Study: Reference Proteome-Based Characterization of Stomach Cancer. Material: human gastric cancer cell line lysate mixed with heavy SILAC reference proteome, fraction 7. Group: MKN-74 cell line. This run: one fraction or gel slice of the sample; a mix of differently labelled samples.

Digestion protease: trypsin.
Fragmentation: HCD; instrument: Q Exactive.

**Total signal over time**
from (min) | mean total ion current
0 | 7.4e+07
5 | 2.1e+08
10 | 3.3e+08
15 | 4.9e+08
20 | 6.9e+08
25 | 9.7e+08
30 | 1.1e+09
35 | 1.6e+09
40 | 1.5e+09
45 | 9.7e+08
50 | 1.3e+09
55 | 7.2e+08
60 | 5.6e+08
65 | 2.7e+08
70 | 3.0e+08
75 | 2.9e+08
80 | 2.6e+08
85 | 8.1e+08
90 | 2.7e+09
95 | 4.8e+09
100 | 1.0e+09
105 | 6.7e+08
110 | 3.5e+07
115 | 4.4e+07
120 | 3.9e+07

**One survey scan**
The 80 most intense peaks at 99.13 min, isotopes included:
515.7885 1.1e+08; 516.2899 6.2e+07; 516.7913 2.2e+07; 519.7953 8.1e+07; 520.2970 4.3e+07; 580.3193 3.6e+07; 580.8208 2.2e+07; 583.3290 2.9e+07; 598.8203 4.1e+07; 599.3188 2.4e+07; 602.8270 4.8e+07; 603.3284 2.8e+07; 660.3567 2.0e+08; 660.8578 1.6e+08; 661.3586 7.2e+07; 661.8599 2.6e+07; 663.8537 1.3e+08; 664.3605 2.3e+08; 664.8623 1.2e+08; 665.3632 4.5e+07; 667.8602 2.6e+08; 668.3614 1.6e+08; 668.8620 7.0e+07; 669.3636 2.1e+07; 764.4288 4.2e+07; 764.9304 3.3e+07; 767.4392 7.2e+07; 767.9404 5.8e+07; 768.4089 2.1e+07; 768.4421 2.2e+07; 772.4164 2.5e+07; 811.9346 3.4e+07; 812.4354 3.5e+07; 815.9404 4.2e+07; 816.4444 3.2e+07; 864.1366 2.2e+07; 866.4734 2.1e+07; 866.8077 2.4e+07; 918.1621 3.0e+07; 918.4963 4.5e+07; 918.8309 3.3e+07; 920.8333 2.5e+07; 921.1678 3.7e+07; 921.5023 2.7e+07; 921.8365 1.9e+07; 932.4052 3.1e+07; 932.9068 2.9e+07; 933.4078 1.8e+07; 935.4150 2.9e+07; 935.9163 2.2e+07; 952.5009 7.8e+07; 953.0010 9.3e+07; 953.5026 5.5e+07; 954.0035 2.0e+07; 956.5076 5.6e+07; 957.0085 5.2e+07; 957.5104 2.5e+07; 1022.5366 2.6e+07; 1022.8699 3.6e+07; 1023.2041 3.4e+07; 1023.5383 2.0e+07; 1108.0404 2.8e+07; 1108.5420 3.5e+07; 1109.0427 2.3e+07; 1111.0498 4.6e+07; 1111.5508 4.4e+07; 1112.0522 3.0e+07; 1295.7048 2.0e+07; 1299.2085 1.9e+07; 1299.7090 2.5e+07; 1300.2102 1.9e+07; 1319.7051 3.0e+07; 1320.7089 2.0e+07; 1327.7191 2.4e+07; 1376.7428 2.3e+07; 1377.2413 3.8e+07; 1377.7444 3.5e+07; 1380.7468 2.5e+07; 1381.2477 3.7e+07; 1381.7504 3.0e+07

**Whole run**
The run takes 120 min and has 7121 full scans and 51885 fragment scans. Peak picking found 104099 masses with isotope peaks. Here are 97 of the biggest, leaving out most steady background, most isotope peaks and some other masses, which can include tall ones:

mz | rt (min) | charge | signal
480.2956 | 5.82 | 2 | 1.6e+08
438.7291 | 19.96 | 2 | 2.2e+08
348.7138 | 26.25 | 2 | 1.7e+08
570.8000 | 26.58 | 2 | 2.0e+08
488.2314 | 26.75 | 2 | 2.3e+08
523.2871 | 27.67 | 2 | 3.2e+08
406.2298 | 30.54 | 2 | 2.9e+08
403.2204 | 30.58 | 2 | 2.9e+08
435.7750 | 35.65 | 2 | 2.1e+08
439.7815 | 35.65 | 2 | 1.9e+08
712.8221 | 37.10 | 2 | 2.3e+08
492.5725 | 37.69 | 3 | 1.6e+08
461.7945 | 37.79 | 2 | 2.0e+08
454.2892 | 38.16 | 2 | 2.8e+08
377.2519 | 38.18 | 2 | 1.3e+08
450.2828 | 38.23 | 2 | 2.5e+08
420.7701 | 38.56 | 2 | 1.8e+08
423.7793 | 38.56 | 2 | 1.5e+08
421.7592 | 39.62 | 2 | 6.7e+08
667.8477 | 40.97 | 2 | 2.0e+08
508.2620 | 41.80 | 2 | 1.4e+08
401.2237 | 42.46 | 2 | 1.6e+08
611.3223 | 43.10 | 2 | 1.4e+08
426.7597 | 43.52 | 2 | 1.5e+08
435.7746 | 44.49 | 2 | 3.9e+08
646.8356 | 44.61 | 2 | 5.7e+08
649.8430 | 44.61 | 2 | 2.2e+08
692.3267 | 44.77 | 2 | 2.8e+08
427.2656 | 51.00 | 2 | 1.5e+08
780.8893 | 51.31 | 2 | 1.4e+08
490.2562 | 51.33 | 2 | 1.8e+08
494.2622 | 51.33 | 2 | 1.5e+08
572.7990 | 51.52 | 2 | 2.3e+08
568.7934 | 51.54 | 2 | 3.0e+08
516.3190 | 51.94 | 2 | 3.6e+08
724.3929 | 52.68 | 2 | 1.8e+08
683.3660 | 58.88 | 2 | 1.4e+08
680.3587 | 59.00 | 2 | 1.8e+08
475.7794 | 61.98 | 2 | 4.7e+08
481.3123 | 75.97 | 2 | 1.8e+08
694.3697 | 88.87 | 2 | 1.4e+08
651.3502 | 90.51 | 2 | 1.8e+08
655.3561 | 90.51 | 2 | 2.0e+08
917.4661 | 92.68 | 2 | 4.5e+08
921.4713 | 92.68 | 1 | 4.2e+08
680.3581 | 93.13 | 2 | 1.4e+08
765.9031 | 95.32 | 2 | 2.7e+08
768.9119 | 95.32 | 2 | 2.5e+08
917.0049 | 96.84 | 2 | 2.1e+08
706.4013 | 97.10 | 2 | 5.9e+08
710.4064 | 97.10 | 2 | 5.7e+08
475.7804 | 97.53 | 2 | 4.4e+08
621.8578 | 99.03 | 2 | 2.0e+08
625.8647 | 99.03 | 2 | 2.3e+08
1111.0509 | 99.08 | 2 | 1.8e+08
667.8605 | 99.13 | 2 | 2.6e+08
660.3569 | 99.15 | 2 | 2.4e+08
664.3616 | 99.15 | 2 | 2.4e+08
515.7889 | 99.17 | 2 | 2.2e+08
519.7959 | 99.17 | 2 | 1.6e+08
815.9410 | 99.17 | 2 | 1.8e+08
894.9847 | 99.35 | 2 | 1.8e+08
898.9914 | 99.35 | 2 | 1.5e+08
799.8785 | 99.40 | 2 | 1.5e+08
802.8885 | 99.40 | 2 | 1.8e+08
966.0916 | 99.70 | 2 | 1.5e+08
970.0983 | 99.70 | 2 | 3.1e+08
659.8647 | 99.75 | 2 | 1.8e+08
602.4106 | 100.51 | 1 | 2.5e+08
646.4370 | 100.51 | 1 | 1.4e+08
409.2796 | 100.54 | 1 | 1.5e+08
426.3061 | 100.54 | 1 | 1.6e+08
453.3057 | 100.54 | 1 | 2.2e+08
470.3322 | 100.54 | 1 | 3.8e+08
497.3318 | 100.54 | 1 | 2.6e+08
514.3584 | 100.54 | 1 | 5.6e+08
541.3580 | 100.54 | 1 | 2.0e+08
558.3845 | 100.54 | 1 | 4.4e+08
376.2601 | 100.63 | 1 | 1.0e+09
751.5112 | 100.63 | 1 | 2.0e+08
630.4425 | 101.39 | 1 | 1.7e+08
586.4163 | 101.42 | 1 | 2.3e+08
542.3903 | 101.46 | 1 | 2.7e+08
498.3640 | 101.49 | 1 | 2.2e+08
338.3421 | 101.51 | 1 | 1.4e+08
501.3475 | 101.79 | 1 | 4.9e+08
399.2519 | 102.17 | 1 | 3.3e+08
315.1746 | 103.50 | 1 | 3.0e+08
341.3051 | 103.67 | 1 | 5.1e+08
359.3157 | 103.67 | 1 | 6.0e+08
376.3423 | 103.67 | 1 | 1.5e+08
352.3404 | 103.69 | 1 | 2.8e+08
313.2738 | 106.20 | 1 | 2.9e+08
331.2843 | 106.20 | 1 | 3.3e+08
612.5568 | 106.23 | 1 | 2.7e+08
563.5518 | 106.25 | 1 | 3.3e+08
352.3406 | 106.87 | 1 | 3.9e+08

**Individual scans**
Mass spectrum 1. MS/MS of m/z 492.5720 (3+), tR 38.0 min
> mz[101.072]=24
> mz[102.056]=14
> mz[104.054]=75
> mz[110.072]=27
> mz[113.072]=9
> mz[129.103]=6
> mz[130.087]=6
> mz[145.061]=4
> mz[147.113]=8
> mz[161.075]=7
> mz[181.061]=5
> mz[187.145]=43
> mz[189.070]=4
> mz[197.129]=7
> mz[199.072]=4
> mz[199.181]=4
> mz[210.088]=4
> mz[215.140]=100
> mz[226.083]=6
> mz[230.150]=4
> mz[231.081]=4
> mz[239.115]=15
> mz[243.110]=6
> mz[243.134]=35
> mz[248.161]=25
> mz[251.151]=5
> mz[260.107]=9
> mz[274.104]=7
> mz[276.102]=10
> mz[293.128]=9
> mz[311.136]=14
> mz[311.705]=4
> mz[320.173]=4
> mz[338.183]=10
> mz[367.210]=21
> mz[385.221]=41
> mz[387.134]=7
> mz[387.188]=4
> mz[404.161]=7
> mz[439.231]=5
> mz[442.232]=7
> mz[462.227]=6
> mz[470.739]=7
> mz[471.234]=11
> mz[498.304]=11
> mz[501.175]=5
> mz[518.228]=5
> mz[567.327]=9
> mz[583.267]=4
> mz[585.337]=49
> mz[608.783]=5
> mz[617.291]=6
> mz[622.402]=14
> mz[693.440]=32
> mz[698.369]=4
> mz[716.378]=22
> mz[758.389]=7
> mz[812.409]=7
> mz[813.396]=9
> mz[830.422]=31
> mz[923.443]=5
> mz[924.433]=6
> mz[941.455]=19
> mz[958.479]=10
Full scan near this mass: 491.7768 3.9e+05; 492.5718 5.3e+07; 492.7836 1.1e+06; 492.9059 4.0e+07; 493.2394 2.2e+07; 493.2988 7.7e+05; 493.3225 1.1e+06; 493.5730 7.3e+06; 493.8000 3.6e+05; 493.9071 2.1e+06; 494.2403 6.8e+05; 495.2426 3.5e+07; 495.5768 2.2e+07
Matches:
- LESGMQNMSIHTK | near certain
Source protein: Keratin, type II cytoskeletal 8 (KRT8, P05787) (or a close relative)
Peak assignments:
y1: 147.113
y2: 248.161
y3: 385.221
y4: 498.304
y5: 585.337
y6: 716.378
y7: 830.422
y8: 958.479
y11^2: 617.291
b2: 243.134
b4: 387.188
b5: 518.228
y1-H2O: 129.103
y1-NH3: 130.087
y2-H2O: 230.150
y3-H2O: 367.210
y5-H2O: 567.327
y6-H2O: 698.369
y7-H2O: 812.409
y7-NH3: 813.396
y8-NH3: 941.455
y8-H2O^2: 470.739
y8-NH3^2: 471.234
y11-NH3^2: 608.783
a2: 215.140
internal SG: 145.061
internal GM-CO: 161.075
internal GM: 189.070
internal HT: 239.115
internal QN: 243.110
internal IH: 251.151
internal MQ: 260.107
internal ESG: 274.104
internal SGM: 276.102
internal SIH-H2O: 320.173
internal SIH: 338.183
internal SGMQ: 404.161
internal SIHT: 439.231
Q immonium: 101.072
E immonium: 102.056
M immonium: 104.054
H immonium: 110.072

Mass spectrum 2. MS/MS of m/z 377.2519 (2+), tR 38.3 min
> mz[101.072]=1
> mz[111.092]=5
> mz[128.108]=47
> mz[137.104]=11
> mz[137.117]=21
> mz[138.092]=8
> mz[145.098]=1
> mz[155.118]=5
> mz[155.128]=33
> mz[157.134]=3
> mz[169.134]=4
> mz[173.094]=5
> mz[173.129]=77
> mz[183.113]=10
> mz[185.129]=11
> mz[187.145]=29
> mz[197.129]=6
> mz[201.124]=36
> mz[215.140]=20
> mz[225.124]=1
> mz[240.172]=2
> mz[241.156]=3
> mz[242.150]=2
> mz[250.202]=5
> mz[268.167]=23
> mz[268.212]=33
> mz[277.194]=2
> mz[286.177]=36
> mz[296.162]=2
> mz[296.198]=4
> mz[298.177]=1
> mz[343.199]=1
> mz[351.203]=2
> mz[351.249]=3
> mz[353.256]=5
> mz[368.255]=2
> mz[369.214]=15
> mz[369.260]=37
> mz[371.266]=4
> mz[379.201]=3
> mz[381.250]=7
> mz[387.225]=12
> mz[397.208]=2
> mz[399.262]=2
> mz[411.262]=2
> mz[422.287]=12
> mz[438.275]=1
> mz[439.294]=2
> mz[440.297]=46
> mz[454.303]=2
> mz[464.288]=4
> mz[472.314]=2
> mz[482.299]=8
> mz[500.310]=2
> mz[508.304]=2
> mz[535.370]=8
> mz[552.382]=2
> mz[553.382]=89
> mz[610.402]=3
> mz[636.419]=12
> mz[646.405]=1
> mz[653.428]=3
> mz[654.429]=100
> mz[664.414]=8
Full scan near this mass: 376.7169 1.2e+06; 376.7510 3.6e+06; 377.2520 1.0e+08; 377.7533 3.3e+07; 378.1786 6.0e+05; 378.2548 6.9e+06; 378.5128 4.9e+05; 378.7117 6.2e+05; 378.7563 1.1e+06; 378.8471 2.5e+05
Matches:
- VTLATLK[Label:13C(6)15N(2)] | near certain
Source protein: Nucleophosmin (NPM1, P06748)
Peak assignments:
y1: 155.128
y2: 268.212
y3: 369.260
y4: 440.297
y5: 553.382
y5^2: 277.194
y6: 654.429
b2: 201.124
y1-H2O: 137.117
y2-H2O: 250.202
y3-H2O: 351.249
y4-H2O: 422.287
y5-H2O: 535.370
y6-H2O: 636.419
b2-H2O: 183.113
b3-H2O: 296.198
a2: 173.129
internal AT-CO: 145.098
internal LA-CO: 157.134
internal AT: 173.094
internal LA: 185.129
internal TL-CO: 187.145
internal TL-H2O: 197.129
internal TL: 215.140
internal TLA-H2O: 268.167
internal TLA: 286.177
internal TLAT: 387.225
internal LATL: 399.262

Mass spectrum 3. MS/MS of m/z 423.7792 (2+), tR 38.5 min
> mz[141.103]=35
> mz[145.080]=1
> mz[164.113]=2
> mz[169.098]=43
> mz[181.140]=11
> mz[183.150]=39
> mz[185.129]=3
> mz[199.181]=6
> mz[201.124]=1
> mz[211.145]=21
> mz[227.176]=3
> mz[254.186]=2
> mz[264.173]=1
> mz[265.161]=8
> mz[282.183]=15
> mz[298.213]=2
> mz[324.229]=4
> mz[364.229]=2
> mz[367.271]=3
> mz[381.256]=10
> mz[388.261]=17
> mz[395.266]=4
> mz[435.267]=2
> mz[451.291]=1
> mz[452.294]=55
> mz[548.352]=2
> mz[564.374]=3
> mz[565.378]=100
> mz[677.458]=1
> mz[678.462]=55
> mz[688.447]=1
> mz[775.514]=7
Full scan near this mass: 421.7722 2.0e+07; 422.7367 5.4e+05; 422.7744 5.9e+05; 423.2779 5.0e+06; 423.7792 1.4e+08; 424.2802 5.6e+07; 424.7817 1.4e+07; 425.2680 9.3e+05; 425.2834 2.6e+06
Matches:
- APIIAVTR[Label:13C(6)] | near certain
Source protein: Pyruvate kinase PKM (PKM, P14618)
Peak assignments:
y1: 181.140
y3: 381.256
y4: 452.294
y6: 678.462
y7: 775.514
y7^2: 388.261
b2: 169.098
b3: 282.183
b4: 395.266
b6: 565.378
y1-NH3: 164.113
y2-NH3: 265.161
y3-NH3: 364.229
y4-NH3: 435.267
y5-NH3: 548.352
b3-H2O: 264.173
a2: 141.103
a3: 254.186
a4: 367.271
internal PI-CO: 183.150
internal IA: 185.129
internal II-CO: 199.181
internal VT: 201.124
internal PI: 211.145
internal II: 227.176
internal IIA: 298.213
internal PII: 324.229

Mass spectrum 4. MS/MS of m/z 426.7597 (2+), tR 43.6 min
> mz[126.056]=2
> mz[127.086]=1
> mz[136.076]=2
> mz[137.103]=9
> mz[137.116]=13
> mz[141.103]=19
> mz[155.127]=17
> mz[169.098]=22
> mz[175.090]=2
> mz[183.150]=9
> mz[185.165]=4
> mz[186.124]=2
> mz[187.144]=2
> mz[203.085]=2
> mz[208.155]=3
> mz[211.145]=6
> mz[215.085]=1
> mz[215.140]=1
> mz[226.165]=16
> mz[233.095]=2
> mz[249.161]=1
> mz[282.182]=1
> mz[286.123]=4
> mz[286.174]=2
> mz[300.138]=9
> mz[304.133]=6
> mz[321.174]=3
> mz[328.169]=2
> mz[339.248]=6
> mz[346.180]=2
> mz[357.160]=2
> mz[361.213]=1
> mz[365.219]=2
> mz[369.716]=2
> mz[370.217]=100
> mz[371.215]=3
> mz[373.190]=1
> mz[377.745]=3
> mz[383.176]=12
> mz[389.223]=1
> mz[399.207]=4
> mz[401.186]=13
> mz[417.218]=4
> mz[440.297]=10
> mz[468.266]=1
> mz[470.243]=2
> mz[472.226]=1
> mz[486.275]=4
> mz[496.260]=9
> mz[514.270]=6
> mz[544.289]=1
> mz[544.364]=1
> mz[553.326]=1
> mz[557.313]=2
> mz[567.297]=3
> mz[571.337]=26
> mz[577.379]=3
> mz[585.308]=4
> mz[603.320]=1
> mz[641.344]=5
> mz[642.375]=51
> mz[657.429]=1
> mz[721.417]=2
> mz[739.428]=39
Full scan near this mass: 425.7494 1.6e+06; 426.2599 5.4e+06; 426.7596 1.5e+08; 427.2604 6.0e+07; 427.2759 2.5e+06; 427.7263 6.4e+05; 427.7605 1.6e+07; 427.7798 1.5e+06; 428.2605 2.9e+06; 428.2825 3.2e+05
Matches:
- IPAMTIAK[Label:13C(6)15N(2)] | near certain
Source protein: 60 kDa heat shock protein, mitochondrial (HSPD1, P10809)
Peak assignments:
y1: 155.127
y2: 226.165
y3: 339.248
y4: 440.297
y5: 571.337
y5^2: 286.174
y6: 642.375
y7: 739.428
y7^2: 370.217
b2: 211.145
b3: 282.182
b5: 514.270
y1-H2O: 137.116
y2-H2O: 208.155
y5-H2O: 553.326
y7-H2O: 721.417
y7-H2O^2: 361.213
b5-H2O: 496.260
a2: 183.150
a5: 486.275
internal PA-CO: 141.103
internal PA: 169.098
internal AM-CO: 175.090
internal TI-CO: 187.144
internal AM: 203.085
internal MT-H2O: 215.085
internal TI: 215.140
internal MT: 233.095
internal AMT-H2O: 286.123
internal PAM: 300.138
internal AMT: 304.133
internal MTI-H2O: 328.169
internal MTI: 346.180
internal PAMT: 401.186
internal AMTI: 417.218
internal PAMTIA: 585.308

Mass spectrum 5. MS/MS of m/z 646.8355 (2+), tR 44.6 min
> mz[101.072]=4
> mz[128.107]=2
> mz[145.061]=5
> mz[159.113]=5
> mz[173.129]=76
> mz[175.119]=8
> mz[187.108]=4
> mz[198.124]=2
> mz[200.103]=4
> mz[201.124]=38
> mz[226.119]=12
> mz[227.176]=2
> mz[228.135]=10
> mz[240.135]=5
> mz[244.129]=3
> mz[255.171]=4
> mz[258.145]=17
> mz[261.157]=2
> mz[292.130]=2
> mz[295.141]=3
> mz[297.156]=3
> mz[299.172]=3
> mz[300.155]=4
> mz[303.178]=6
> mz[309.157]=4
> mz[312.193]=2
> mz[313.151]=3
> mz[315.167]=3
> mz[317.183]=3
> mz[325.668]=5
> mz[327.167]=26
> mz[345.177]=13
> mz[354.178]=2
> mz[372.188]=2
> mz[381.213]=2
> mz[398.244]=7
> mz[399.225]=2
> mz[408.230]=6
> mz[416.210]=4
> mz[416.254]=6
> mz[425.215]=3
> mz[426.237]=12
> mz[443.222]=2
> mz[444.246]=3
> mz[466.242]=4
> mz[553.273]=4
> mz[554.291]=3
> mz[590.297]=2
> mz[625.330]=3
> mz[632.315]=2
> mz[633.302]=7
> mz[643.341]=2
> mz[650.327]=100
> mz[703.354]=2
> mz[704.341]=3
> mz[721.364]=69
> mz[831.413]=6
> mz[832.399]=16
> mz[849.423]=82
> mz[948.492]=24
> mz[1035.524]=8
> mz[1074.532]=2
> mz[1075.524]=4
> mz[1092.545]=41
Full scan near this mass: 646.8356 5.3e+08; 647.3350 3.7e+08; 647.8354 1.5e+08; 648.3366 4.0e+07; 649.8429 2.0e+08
Matches:
- SLGSVQAPSYGAR | near certain
Source protein: Keratin, type I cytoskeletal 18 (KRT18, P05783) (or a close relative)
Peak assignments:
y1: 175.119
y3: 303.178
y4: 466.242
y5: 553.273
y6: 650.327
y6^2: 325.668
y7: 721.364
y8: 849.423
y8^2: 425.215
y9: 948.492
y10: 1035.524
y11: 1092.545
b2: 201.124
b3: 258.145
b4: 345.177
b5: 444.246
b7: 643.341
y6-H2O: 632.315
y6-NH3: 633.302
y7-H2O: 703.354
y7-NH3: 704.341
y8-H2O: 831.413
y8-NH3: 832.399
y8-H2O^2: 416.210
y11-H2O: 1074.532
y11-NH3: 1075.524
b3-H2O: 240.135
b4-H2O: 327.167
b5-H2O: 426.237
b6-H2O: 554.291
b7-H2O: 625.330
a2: 173.129
a4: 317.183
a5: 416.254
internal GS: 145.061
internal SV-CO: 159.113
internal SV: 187.108
internal QA: 200.103
internal GSV-H2O: 226.119
internal VQ: 228.135
internal GSV: 244.129
internal YGA: 292.130
internal QAP: 297.156
internal VQA: 299.172
internal SVQ: 315.167
internal GSVQ: 372.188
Q immonium: 101.072

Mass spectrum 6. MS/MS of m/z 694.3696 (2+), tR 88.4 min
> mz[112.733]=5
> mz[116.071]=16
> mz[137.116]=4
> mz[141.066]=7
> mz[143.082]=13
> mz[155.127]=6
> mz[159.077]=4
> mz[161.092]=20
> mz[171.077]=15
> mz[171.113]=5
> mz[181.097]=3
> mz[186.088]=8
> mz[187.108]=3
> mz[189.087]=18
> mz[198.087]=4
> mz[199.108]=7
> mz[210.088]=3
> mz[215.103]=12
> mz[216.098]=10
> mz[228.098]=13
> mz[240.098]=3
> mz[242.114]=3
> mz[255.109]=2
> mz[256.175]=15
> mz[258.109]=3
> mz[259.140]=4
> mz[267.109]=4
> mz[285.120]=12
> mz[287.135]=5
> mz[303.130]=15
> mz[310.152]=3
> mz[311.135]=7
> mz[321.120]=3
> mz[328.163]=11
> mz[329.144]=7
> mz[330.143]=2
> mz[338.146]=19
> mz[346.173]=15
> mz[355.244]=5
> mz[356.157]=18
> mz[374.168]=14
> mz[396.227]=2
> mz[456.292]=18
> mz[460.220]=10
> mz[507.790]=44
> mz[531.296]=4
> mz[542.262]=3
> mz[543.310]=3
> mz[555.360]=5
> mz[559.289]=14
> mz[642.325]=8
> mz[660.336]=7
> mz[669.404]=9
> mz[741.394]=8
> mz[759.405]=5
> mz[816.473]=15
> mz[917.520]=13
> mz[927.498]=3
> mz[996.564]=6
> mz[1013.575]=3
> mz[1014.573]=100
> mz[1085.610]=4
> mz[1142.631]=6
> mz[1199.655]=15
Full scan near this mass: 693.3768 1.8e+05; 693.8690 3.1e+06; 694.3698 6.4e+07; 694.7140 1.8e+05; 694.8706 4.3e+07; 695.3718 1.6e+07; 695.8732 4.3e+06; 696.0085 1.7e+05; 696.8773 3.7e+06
Matches:
- STGGAPTFNVTVTK[Label:13C(6)15N(2)] | near certain
Source protein: Profilin-1 (PFN1, P07737)
Peak assignments:
y1: 155.127
y2: 256.175
y3: 355.244
y4: 456.292
y5: 555.360
y6: 669.404
y7: 816.473
y8: 917.520
y9: 1014.573
y9^2: 507.790
y10: 1085.610
y10^2: 543.310
y11: 1142.631
y12: 1199.655
b2: 189.087
b4: 303.130
b5: 374.168
y1-H2O: 137.116
y9-H2O: 996.564
b2-H2O: 171.077
b3-H2O: 228.098
b4-H2O: 285.120
b5-H2O: 356.157
a2: 161.092
a5: 346.173
internal TG-H2O: 141.066
internal TG: 159.077
internal PT-CO: 171.113
internal PT-H2O: 181.097
internal GGA: 186.088
internal TGG-H2O: 198.087
internal PT: 199.108
internal TGG: 216.098
internal TGGA: 287.135
internal PTFN: 460.220
internal PTFNV: 559.289
internal PTFNVT: 660.336

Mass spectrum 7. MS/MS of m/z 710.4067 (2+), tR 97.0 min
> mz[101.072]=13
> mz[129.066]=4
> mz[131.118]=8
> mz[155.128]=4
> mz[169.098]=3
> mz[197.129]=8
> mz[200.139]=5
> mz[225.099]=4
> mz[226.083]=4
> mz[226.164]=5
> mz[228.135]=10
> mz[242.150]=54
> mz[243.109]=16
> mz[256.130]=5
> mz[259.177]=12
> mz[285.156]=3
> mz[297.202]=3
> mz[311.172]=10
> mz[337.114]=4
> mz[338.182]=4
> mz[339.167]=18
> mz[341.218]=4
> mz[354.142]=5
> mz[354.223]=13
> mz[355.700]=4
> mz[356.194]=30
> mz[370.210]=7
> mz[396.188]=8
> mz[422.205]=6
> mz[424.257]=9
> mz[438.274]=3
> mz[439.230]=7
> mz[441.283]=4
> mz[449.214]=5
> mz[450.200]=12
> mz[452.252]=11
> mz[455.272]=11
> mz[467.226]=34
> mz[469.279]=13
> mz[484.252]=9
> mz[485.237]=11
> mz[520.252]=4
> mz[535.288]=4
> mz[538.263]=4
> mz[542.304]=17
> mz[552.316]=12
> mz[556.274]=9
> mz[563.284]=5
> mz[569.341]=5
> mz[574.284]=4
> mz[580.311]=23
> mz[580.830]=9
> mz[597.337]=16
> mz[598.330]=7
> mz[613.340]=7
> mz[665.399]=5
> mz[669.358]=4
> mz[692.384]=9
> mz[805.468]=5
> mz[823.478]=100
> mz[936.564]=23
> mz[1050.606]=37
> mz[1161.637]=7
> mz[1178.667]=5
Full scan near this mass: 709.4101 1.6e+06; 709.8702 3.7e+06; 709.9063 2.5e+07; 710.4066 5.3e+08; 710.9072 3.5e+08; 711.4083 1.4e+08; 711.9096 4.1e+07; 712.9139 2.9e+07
Matches:
- GALQNIIPASTGAAK[Label:13C(6)15N(2)] | near certain
Source protein: Glyceraldehyde-3-phosphate dehydrogenase (GAPDH, P04406)
Peak assignments:
y1: 155.128
y2: 226.164
y3: 297.202
y4: 354.223
y5: 455.272
y6: 542.304
y7: 613.340
y8^2: 355.700
y9: 823.478
y10: 936.564
y11: 1050.606
y12: 1178.667
b2: 129.066
b3: 242.150
b4: 370.210
b5: 484.252
b6: 597.337
y8-H2O: 692.384
y9-H2O: 805.468
y12-NH3: 1161.637
y12-H2O^2: 580.830
b5-NH3: 467.226
b6-NH3: 580.311
a2: 101.072
a6: 569.341
internal PA: 169.098
internal NI-CO: 200.139
internal NI: 228.135
internal QN: 243.109
internal PAS: 256.130
internal NII: 341.218
internal LQN: 356.194
internal NIIP: 438.274
internal LQNI: 469.279
internal PASTGA: 485.237

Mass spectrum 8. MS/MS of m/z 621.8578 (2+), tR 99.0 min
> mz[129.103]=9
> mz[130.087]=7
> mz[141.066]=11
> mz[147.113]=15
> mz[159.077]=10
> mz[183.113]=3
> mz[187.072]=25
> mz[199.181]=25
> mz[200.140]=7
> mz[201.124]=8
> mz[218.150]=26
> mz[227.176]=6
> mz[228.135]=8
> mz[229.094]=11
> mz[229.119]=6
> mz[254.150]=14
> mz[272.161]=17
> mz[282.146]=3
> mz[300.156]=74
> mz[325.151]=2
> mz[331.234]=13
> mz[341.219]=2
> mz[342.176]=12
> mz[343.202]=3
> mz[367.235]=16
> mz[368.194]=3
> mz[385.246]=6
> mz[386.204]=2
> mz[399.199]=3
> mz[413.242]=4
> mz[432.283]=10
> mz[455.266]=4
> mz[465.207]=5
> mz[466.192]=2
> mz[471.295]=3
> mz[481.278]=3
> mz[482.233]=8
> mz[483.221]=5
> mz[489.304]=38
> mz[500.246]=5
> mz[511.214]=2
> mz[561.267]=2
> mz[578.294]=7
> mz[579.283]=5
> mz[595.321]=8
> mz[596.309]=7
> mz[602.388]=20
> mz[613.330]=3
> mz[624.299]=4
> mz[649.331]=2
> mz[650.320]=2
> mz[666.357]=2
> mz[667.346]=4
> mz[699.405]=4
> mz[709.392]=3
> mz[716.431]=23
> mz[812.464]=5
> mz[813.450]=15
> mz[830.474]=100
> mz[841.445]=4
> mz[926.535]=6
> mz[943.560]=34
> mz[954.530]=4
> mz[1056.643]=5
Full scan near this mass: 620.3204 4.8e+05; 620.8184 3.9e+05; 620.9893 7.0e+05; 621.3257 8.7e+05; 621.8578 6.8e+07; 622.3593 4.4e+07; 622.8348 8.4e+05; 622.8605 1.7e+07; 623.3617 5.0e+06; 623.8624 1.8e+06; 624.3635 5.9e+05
Matches:
- ADLINNLGTIAK | near certain
Source protein: Heat shock protein HSP 90-alpha (HSP90AA1, P07900) (or a close relative)
Peak assignments:
y1: 147.113
y2: 218.150
y3: 331.234
y4: 432.283
y5: 489.304
y6: 602.388
y7: 716.431
y8: 830.474
y9: 943.560
y10: 1056.643
b2: 187.072
b3: 300.156
b4: 413.242
y1-H2O: 129.103
y1-NH3: 130.087
y2-H2O: 200.140
y2-NH3: 201.124
y5-H2O: 471.295
y7-NH3: 699.405
y8-H2O: 812.464
y8-NH3: 813.450
y9-NH3: 926.535
b3-H2O: 282.146
b6-NH3: 624.299
a2: 159.077
a3: 272.161
a4: 385.246
internal LI-CO: 199.181
internal LI: 227.176
internal IN: 228.135
internal NN: 229.094
internal DL: 229.119
internal LIN: 341.219
internal INN: 342.176
internal NLGT: 386.204
internal NNLG: 399.199

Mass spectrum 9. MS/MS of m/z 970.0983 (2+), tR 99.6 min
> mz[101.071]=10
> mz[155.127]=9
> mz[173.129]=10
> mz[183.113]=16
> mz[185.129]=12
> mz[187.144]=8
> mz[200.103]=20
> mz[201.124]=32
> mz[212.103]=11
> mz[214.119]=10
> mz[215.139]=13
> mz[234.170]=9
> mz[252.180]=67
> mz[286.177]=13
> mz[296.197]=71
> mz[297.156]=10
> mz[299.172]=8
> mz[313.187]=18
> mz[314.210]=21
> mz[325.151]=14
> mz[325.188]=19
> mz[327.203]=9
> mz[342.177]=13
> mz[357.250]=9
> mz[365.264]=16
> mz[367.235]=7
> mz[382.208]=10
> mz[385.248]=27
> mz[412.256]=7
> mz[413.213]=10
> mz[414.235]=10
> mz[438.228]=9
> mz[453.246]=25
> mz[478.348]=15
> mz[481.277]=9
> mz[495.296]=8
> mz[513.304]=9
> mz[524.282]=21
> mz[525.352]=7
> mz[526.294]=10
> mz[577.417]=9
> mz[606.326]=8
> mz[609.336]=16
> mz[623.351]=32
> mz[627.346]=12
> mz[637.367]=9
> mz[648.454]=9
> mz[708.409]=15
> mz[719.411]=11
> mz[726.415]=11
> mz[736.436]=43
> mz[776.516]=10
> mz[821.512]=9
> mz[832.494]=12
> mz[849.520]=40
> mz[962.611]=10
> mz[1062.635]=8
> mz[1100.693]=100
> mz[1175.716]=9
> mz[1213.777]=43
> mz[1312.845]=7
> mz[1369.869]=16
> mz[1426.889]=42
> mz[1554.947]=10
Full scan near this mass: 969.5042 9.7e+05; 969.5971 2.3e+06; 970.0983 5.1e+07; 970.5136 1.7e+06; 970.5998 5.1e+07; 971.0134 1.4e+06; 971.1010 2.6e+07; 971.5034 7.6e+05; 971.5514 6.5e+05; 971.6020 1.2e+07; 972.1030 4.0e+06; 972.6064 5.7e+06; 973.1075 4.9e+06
Matches:
- VTIAQGGVLPNIQAVLLPK[Label:13C(6)15N(2)] | near certain
Source protein: Histone H2AX (H2AX, P16104) (or a close relative)
Peak assignments:
y1: 155.127
y2: 252.180
y3: 365.264
y4: 478.348
y5: 577.417
y6: 648.454
y7: 776.516
y10: 1100.693
y11: 1213.777
y12: 1312.845
y13: 1369.869
y14: 1426.889
y15: 1554.947
b2: 201.124
b3: 314.210
b4: 385.248
b5: 513.304
b7: 627.346
b8: 726.415
y2-H2O: 234.170
b2-H2O: 183.113
b3-H2O: 296.197
b4-H2O: 367.235
b5-H2O: 495.296
b7-H2O: 609.336
b8-H2O: 708.409
a2: 173.129
a4: 357.250
internal IA: 185.129
internal TI-CO: 187.144
internal AQ: 200.103
internal PN: 212.103
internal GGV: 214.119
internal TI: 215.139
internal TIA: 286.177
internal QAV: 299.172
internal IAQ: 313.187
internal LPN: 325.188
internal GGVL: 327.203
internal QGGV: 342.177
internal IQAV: 412.256
internal TIAQ: 414.235
internal PNIQ: 453.246
internal PNIQA: 524.282
internal PNIQAV: 623.351
Q immonium: 101.071

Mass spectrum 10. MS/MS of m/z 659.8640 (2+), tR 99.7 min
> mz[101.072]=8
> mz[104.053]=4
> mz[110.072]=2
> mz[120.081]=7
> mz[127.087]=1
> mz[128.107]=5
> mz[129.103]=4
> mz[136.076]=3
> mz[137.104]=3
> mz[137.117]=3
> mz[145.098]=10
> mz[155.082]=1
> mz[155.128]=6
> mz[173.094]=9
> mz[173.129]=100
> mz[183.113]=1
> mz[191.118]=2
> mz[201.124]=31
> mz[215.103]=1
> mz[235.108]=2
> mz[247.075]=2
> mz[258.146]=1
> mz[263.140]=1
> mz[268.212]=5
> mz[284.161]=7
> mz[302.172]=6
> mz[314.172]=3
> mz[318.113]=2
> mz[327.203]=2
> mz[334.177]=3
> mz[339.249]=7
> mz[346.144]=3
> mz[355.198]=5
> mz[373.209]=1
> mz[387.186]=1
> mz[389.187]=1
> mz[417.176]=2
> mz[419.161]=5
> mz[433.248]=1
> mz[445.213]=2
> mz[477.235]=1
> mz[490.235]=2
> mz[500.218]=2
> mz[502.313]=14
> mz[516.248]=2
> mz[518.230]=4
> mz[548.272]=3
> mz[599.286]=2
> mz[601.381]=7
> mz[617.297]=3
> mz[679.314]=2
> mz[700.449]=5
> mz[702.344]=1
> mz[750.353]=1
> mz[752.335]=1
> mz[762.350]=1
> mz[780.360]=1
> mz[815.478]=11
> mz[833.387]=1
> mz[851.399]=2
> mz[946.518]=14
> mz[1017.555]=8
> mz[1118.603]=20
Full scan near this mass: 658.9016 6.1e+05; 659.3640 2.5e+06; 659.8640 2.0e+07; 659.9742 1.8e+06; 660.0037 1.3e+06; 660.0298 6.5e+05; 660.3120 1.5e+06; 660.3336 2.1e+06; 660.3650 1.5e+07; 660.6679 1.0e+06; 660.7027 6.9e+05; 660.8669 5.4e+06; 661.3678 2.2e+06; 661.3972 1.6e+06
Matches:
- TVTAMDVVYALK[Label:13C(6)15N(2)] | near certain
Source protein: Histone H4 (H4C1, P62805)
Peak assignments:
y1: 155.128
y2: 268.212
y3: 339.249
y4: 502.313
y5: 601.381
y6: 700.449
y7: 815.478
y8: 946.518
y9: 1017.555
y10: 1118.603
b2: 201.124
b3: 302.172
b4: 373.209
y1-H2O: 137.117
b2-H2O: 183.113
b3-H2O: 284.161
b4-H2O: 355.198
a2: 173.129
internal TA-CO: 145.098
internal TA-H2O: 155.082
internal TA: 173.094
internal DV: 215.103
internal YA: 235.108
internal MD: 247.075
internal VY: 263.140
internal DVV: 314.172
internal AMD: 318.113
internal VYA: 334.177
internal MDV: 346.144
internal TAMD: 419.161
internal VVYA: 433.248
internal MDVV: 445.213
internal DVVY: 477.235
M immonium: 104.053
Y immonium: 136.076

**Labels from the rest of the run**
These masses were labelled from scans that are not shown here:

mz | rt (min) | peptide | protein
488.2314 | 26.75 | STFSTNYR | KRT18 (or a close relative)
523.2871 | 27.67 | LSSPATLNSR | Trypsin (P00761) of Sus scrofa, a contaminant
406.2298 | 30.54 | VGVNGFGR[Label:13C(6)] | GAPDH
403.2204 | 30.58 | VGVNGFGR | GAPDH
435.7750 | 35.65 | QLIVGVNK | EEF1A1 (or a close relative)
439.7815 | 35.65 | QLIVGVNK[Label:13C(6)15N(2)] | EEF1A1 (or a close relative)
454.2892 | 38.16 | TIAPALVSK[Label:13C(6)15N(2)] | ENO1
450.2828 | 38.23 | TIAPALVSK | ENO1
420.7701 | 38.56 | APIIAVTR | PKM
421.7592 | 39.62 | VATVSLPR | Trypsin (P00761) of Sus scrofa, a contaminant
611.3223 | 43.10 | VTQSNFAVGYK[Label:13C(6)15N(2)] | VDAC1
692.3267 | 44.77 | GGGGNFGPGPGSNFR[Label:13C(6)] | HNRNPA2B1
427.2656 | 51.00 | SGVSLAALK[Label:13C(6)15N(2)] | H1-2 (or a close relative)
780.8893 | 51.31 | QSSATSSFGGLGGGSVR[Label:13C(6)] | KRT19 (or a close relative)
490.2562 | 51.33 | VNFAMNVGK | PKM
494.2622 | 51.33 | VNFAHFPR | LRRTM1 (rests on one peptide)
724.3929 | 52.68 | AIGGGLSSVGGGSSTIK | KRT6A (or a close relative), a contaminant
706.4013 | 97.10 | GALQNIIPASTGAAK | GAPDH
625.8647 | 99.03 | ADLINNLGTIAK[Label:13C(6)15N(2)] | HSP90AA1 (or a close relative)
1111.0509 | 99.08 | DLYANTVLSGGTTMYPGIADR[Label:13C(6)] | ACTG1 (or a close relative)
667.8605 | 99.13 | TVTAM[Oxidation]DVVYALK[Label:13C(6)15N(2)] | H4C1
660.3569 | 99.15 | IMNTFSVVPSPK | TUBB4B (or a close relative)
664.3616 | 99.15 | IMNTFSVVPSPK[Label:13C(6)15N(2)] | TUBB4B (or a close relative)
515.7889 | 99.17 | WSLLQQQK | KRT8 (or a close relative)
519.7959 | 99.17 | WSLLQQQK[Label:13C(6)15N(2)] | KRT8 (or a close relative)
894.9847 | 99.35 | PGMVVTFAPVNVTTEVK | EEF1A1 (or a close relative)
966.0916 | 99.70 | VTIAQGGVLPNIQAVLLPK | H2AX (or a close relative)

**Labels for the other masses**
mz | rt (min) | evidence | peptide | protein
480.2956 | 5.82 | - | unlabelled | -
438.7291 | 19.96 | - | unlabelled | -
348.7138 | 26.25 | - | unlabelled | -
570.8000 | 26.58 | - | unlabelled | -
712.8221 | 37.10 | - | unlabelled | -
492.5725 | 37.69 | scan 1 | LESGMQNMSIHTK | KRT8 (or a close relative)
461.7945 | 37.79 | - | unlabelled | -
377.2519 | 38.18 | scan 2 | VTLATLK[Label:13C(6)15N(2)] | NPM1
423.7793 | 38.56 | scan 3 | APIIAVTR[Label:13C(6)] | PKM
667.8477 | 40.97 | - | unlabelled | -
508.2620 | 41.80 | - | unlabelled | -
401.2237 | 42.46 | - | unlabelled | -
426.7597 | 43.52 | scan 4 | IPAMTIAK[Label:13C(6)15N(2)] | HSPD1
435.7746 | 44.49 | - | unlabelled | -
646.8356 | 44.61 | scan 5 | SLGSVQAPSYGAR | KRT18 (or a close relative)
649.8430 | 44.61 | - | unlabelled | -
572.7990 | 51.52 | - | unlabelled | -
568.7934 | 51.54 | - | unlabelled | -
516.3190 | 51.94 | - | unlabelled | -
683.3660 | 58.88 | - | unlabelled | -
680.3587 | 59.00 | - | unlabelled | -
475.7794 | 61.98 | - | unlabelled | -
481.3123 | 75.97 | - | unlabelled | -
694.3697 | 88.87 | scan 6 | STGGAPTFNVTVTK[Label:13C(6)15N(2)] | PFN1
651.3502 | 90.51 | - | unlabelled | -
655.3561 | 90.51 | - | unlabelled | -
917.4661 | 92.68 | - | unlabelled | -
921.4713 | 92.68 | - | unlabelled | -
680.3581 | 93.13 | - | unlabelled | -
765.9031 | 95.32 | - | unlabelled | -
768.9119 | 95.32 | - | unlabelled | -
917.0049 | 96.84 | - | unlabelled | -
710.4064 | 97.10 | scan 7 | GALQNIIPASTGAAK[Label:13C(6)15N(2)] | GAPDH
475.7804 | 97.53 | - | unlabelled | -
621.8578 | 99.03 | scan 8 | ADLINNLGTIAK | HSP90AA1 (or a close relative)
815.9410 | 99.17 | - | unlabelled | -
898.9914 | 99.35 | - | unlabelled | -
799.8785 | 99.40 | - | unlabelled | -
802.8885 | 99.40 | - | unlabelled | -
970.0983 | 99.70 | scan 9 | VTIAQGGVLPNIQAVLLPK[Label:13C(6)15N(2)] | H2AX (or a close relative)
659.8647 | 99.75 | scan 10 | TVTAMDVVYALK[Label:13C(6)15N(2)] | H4C1
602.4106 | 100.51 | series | probably an ethoxylated polymer, one of a series 44.026 Da apart in neutral mass | -
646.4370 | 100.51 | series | probably an ethoxylated polymer, one of a series 44.026 Da apart in neutral mass | -
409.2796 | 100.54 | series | probably an ethoxylated polymer, one of a series 44.026 Da apart in neutral mass | -
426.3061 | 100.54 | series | probably an ethoxylated polymer, one of a series 44.026 Da apart in neutral mass | -
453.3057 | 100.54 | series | probably an ethoxylated polymer, one of a series 44.026 Da apart in neutral mass | -
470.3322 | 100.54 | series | probably an ethoxylated polymer, one of a series 44.026 Da apart in neutral mass | -
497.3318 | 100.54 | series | probably an ethoxylated polymer, one of a series 44.026 Da apart in neutral mass | -
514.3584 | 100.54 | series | probably an ethoxylated polymer, one of a series 44.026 Da apart in neutral mass | -
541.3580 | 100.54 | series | probably an ethoxylated polymer, one of a series 44.026 Da apart in neutral mass | -
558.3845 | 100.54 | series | probably an ethoxylated polymer, one of a series 44.026 Da apart in neutral mass | -
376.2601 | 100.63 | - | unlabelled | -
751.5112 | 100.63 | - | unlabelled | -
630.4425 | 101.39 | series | probably an ethoxylated polymer, one of a series 44.026 Da apart in neutral mass | -
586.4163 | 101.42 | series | probably an ethoxylated polymer, one of a series 44.026 Da apart in neutral mass | -
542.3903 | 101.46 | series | probably an ethoxylated polymer, one of a series 44.026 Da apart in neutral mass | -
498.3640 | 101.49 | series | probably an ethoxylated polymer, one of a series 44.026 Da apart in neutral mass | -
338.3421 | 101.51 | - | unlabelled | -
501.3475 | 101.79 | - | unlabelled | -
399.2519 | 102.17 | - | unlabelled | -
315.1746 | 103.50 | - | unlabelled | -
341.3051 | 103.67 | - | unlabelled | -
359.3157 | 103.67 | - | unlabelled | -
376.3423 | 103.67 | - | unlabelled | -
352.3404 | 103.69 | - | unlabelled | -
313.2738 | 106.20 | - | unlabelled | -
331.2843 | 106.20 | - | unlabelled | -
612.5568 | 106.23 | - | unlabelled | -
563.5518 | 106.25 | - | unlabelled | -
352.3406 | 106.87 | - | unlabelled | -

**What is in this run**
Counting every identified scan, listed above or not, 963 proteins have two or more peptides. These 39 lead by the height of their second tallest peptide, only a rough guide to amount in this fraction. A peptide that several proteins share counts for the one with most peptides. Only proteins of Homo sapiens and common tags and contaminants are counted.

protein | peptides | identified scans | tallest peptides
Trypsin (P00761, Sus scrofa), a common contaminant | 3 | 28 | 6.7e+08 3.2e+08 8.2e+05
Glyceraldehyde-3-phosphate dehydrogenase (GAPDH, P04406) | 19 | 143 | 5.9e+08 2.9e+08 1.5e+08
Keratin, type I cytoskeletal 18 (KRT18, P05783) | 31 | 319 | 5.7e+08 2.7e+08 2.6e+08
Keratin, type II cytoskeletal 8 (KRT8, P05787) | 33 | 148 | 3.3e+08 2.2e+08 1.6e+08
Elongation factor 1-alpha 1 (EEF1A1, P68104) (or a close relative) | 9 | 66 | 4.2e+08 2.2e+08 2.1e+08
Histone H2AX (H2AX, P16104) (or a close relative) | 5 | 22 | 3.1e+08 2.2e+08 2.1e+07
Pyruvate kinase PKM (PKM, P14618) | 18 | 101 | 1.8e+08 1.8e+08 6.6e+07
Keratin, type II cytoskeletal 6A (KRT6A, P02538), a common contaminant | 13 | 74 | 1.8e+08 1.3e+08 8.9e+07
Alpha-enolase (ENO1, P06733) | 12 | 57 | 2.8e+08 1.1e+08 1.0e+08
Actin, cytoplasmic 2 (ACTG1, P63261) (or a close relative) | 13 | 110 | 1.8e+08 8.9e+07 5.8e+07
Heat shock cognate 71 kDa protein (HSPA8, P11142) | 13 | 35 | 8.3e+07 8.1e+07 1.6e+07
Glutathione S-transferase P (GSTP1, P09211) | 7 | 50 | 9.6e+07 7.8e+07 7.5e+07
Keratin, type II cytoskeletal 5 (KRT5, P13647), a common contaminant | 9 | 37 | 8.0e+07 7.5e+07 6.1e+07
Fructose-bisphosphate aldolase A (ALDOA, P04075) | 10 | 41 | 1.1e+08 6.8e+07 3.2e+07
Annexin A1 (ANXA1, P04083) | 7 | 20 | 1.3e+08 6.8e+07 6.8e+07
Elongation factor 2 (EEF2, P13639) | 12 | 59 | 9.3e+07 6.7e+07 6.6e+07
Profilin-1 (PFN1, P07737) | 6 | 32 | 1.4e+08 6.1e+07 4.3e+07
Transgelin-2 (TAGLN2, P37802) | 8 | 73 | 1.2e+08 5.9e+07 2.6e+07
Keratin, type I cytoskeletal 19 (KRT19, P08727) | 23 | 149 | 1.4e+08 5.7e+07 4.1e+07
60 kDa heat shock protein, mitochondrial (HSPD1, P10809) | 12 | 53 | 1.5e+08 5.6e+07 3.4e+07
Alpha-actinin-4 (ACTN4, O43707) | 11 | 28 | 7.5e+07 5.6e+07 2.0e+07
Heat shock protein HSP 90-alpha (HSP90AA1, P07900) | 16 | 70 | 2.3e+08 5.4e+07 3.2e+07
Histone H4 (H4C1, P62805) | 4 | 18 | 2.6e+08 5.3e+07 1.4e+07
Nucleophosmin (NPM1, P06748) | 4 | 11 | 1.3e+08 5.3e+07 3.2e+07
Heterogeneous nuclear ribonucleoprotein K (HNRNPK, P61978) | 8 | 34 | 8.3e+07 5.2e+07 2.1e+07
Peroxiredoxin-1 (PRDX1, Q06830) | 8 | 38 | 1.7e+08 5.0e+07 3.8e+07
Triosephosphate isomerase (TPI1, P60174) | 4 | 9 | 1.3e+08 5.0e+07 2.1e+07
Tubulin beta-4B chain (TUBB4B, P68371) | 12 | 43 | 2.4e+08 4.9e+07 3.8e+07
Histone H2B type 1-D (H2BC5, P58876) (or a close relative) | 3 | 24 | 8.8e+07 4.6e+07 8.0e+06
Plectin (PLEC, Q15149) | 29 | 97 | 4.4e+07 4.4e+07 2.4e+07
Cofilin-1 (CFL1, P23528) | 6 | 20 | 1.1e+08 4.4e+07 2.1e+07
Tubulin alpha-1B chain (TUBA1B, P68363) (or a close relative) | 9 | 26 | 2.8e+08 4.3e+07 6.6e+06
Solute carrier family 25 member 3 (SLC25A3, Q00325) | 4 | 22 | 5.0e+07 4.3e+07 4.5e+06
Heterogeneous nuclear ribonucleoproteins A2/B1 (HNRNPA2B1, P22626) | 9 | 99 | 2.8e+08 4.0e+07 1.7e+07
Annexin A2 (ANXA2, P07355) | 11 | 53 | 4.2e+07 3.8e+07 2.7e+07
Phosphoglycerate kinase 1 (PGK1, P00558) | 7 | 38 | 4.0e+07 3.6e+07 3.1e+07
Heterogeneous nuclear ribonucleoprotein U (HNRNPU, Q00839) | 9 | 29 | 4.5e+07 3.4e+07 1.6e+07
Cystatin-B (CSTB, P04080) | 3 | 15 | 4.3e+07 3.4e+07 1.8e+06
Ras GTPase-activating-like protein IQGAP1 (IQGAP1, P46940) | 18 | 77 | 6.2e+07 3.2e+07 2.8e+07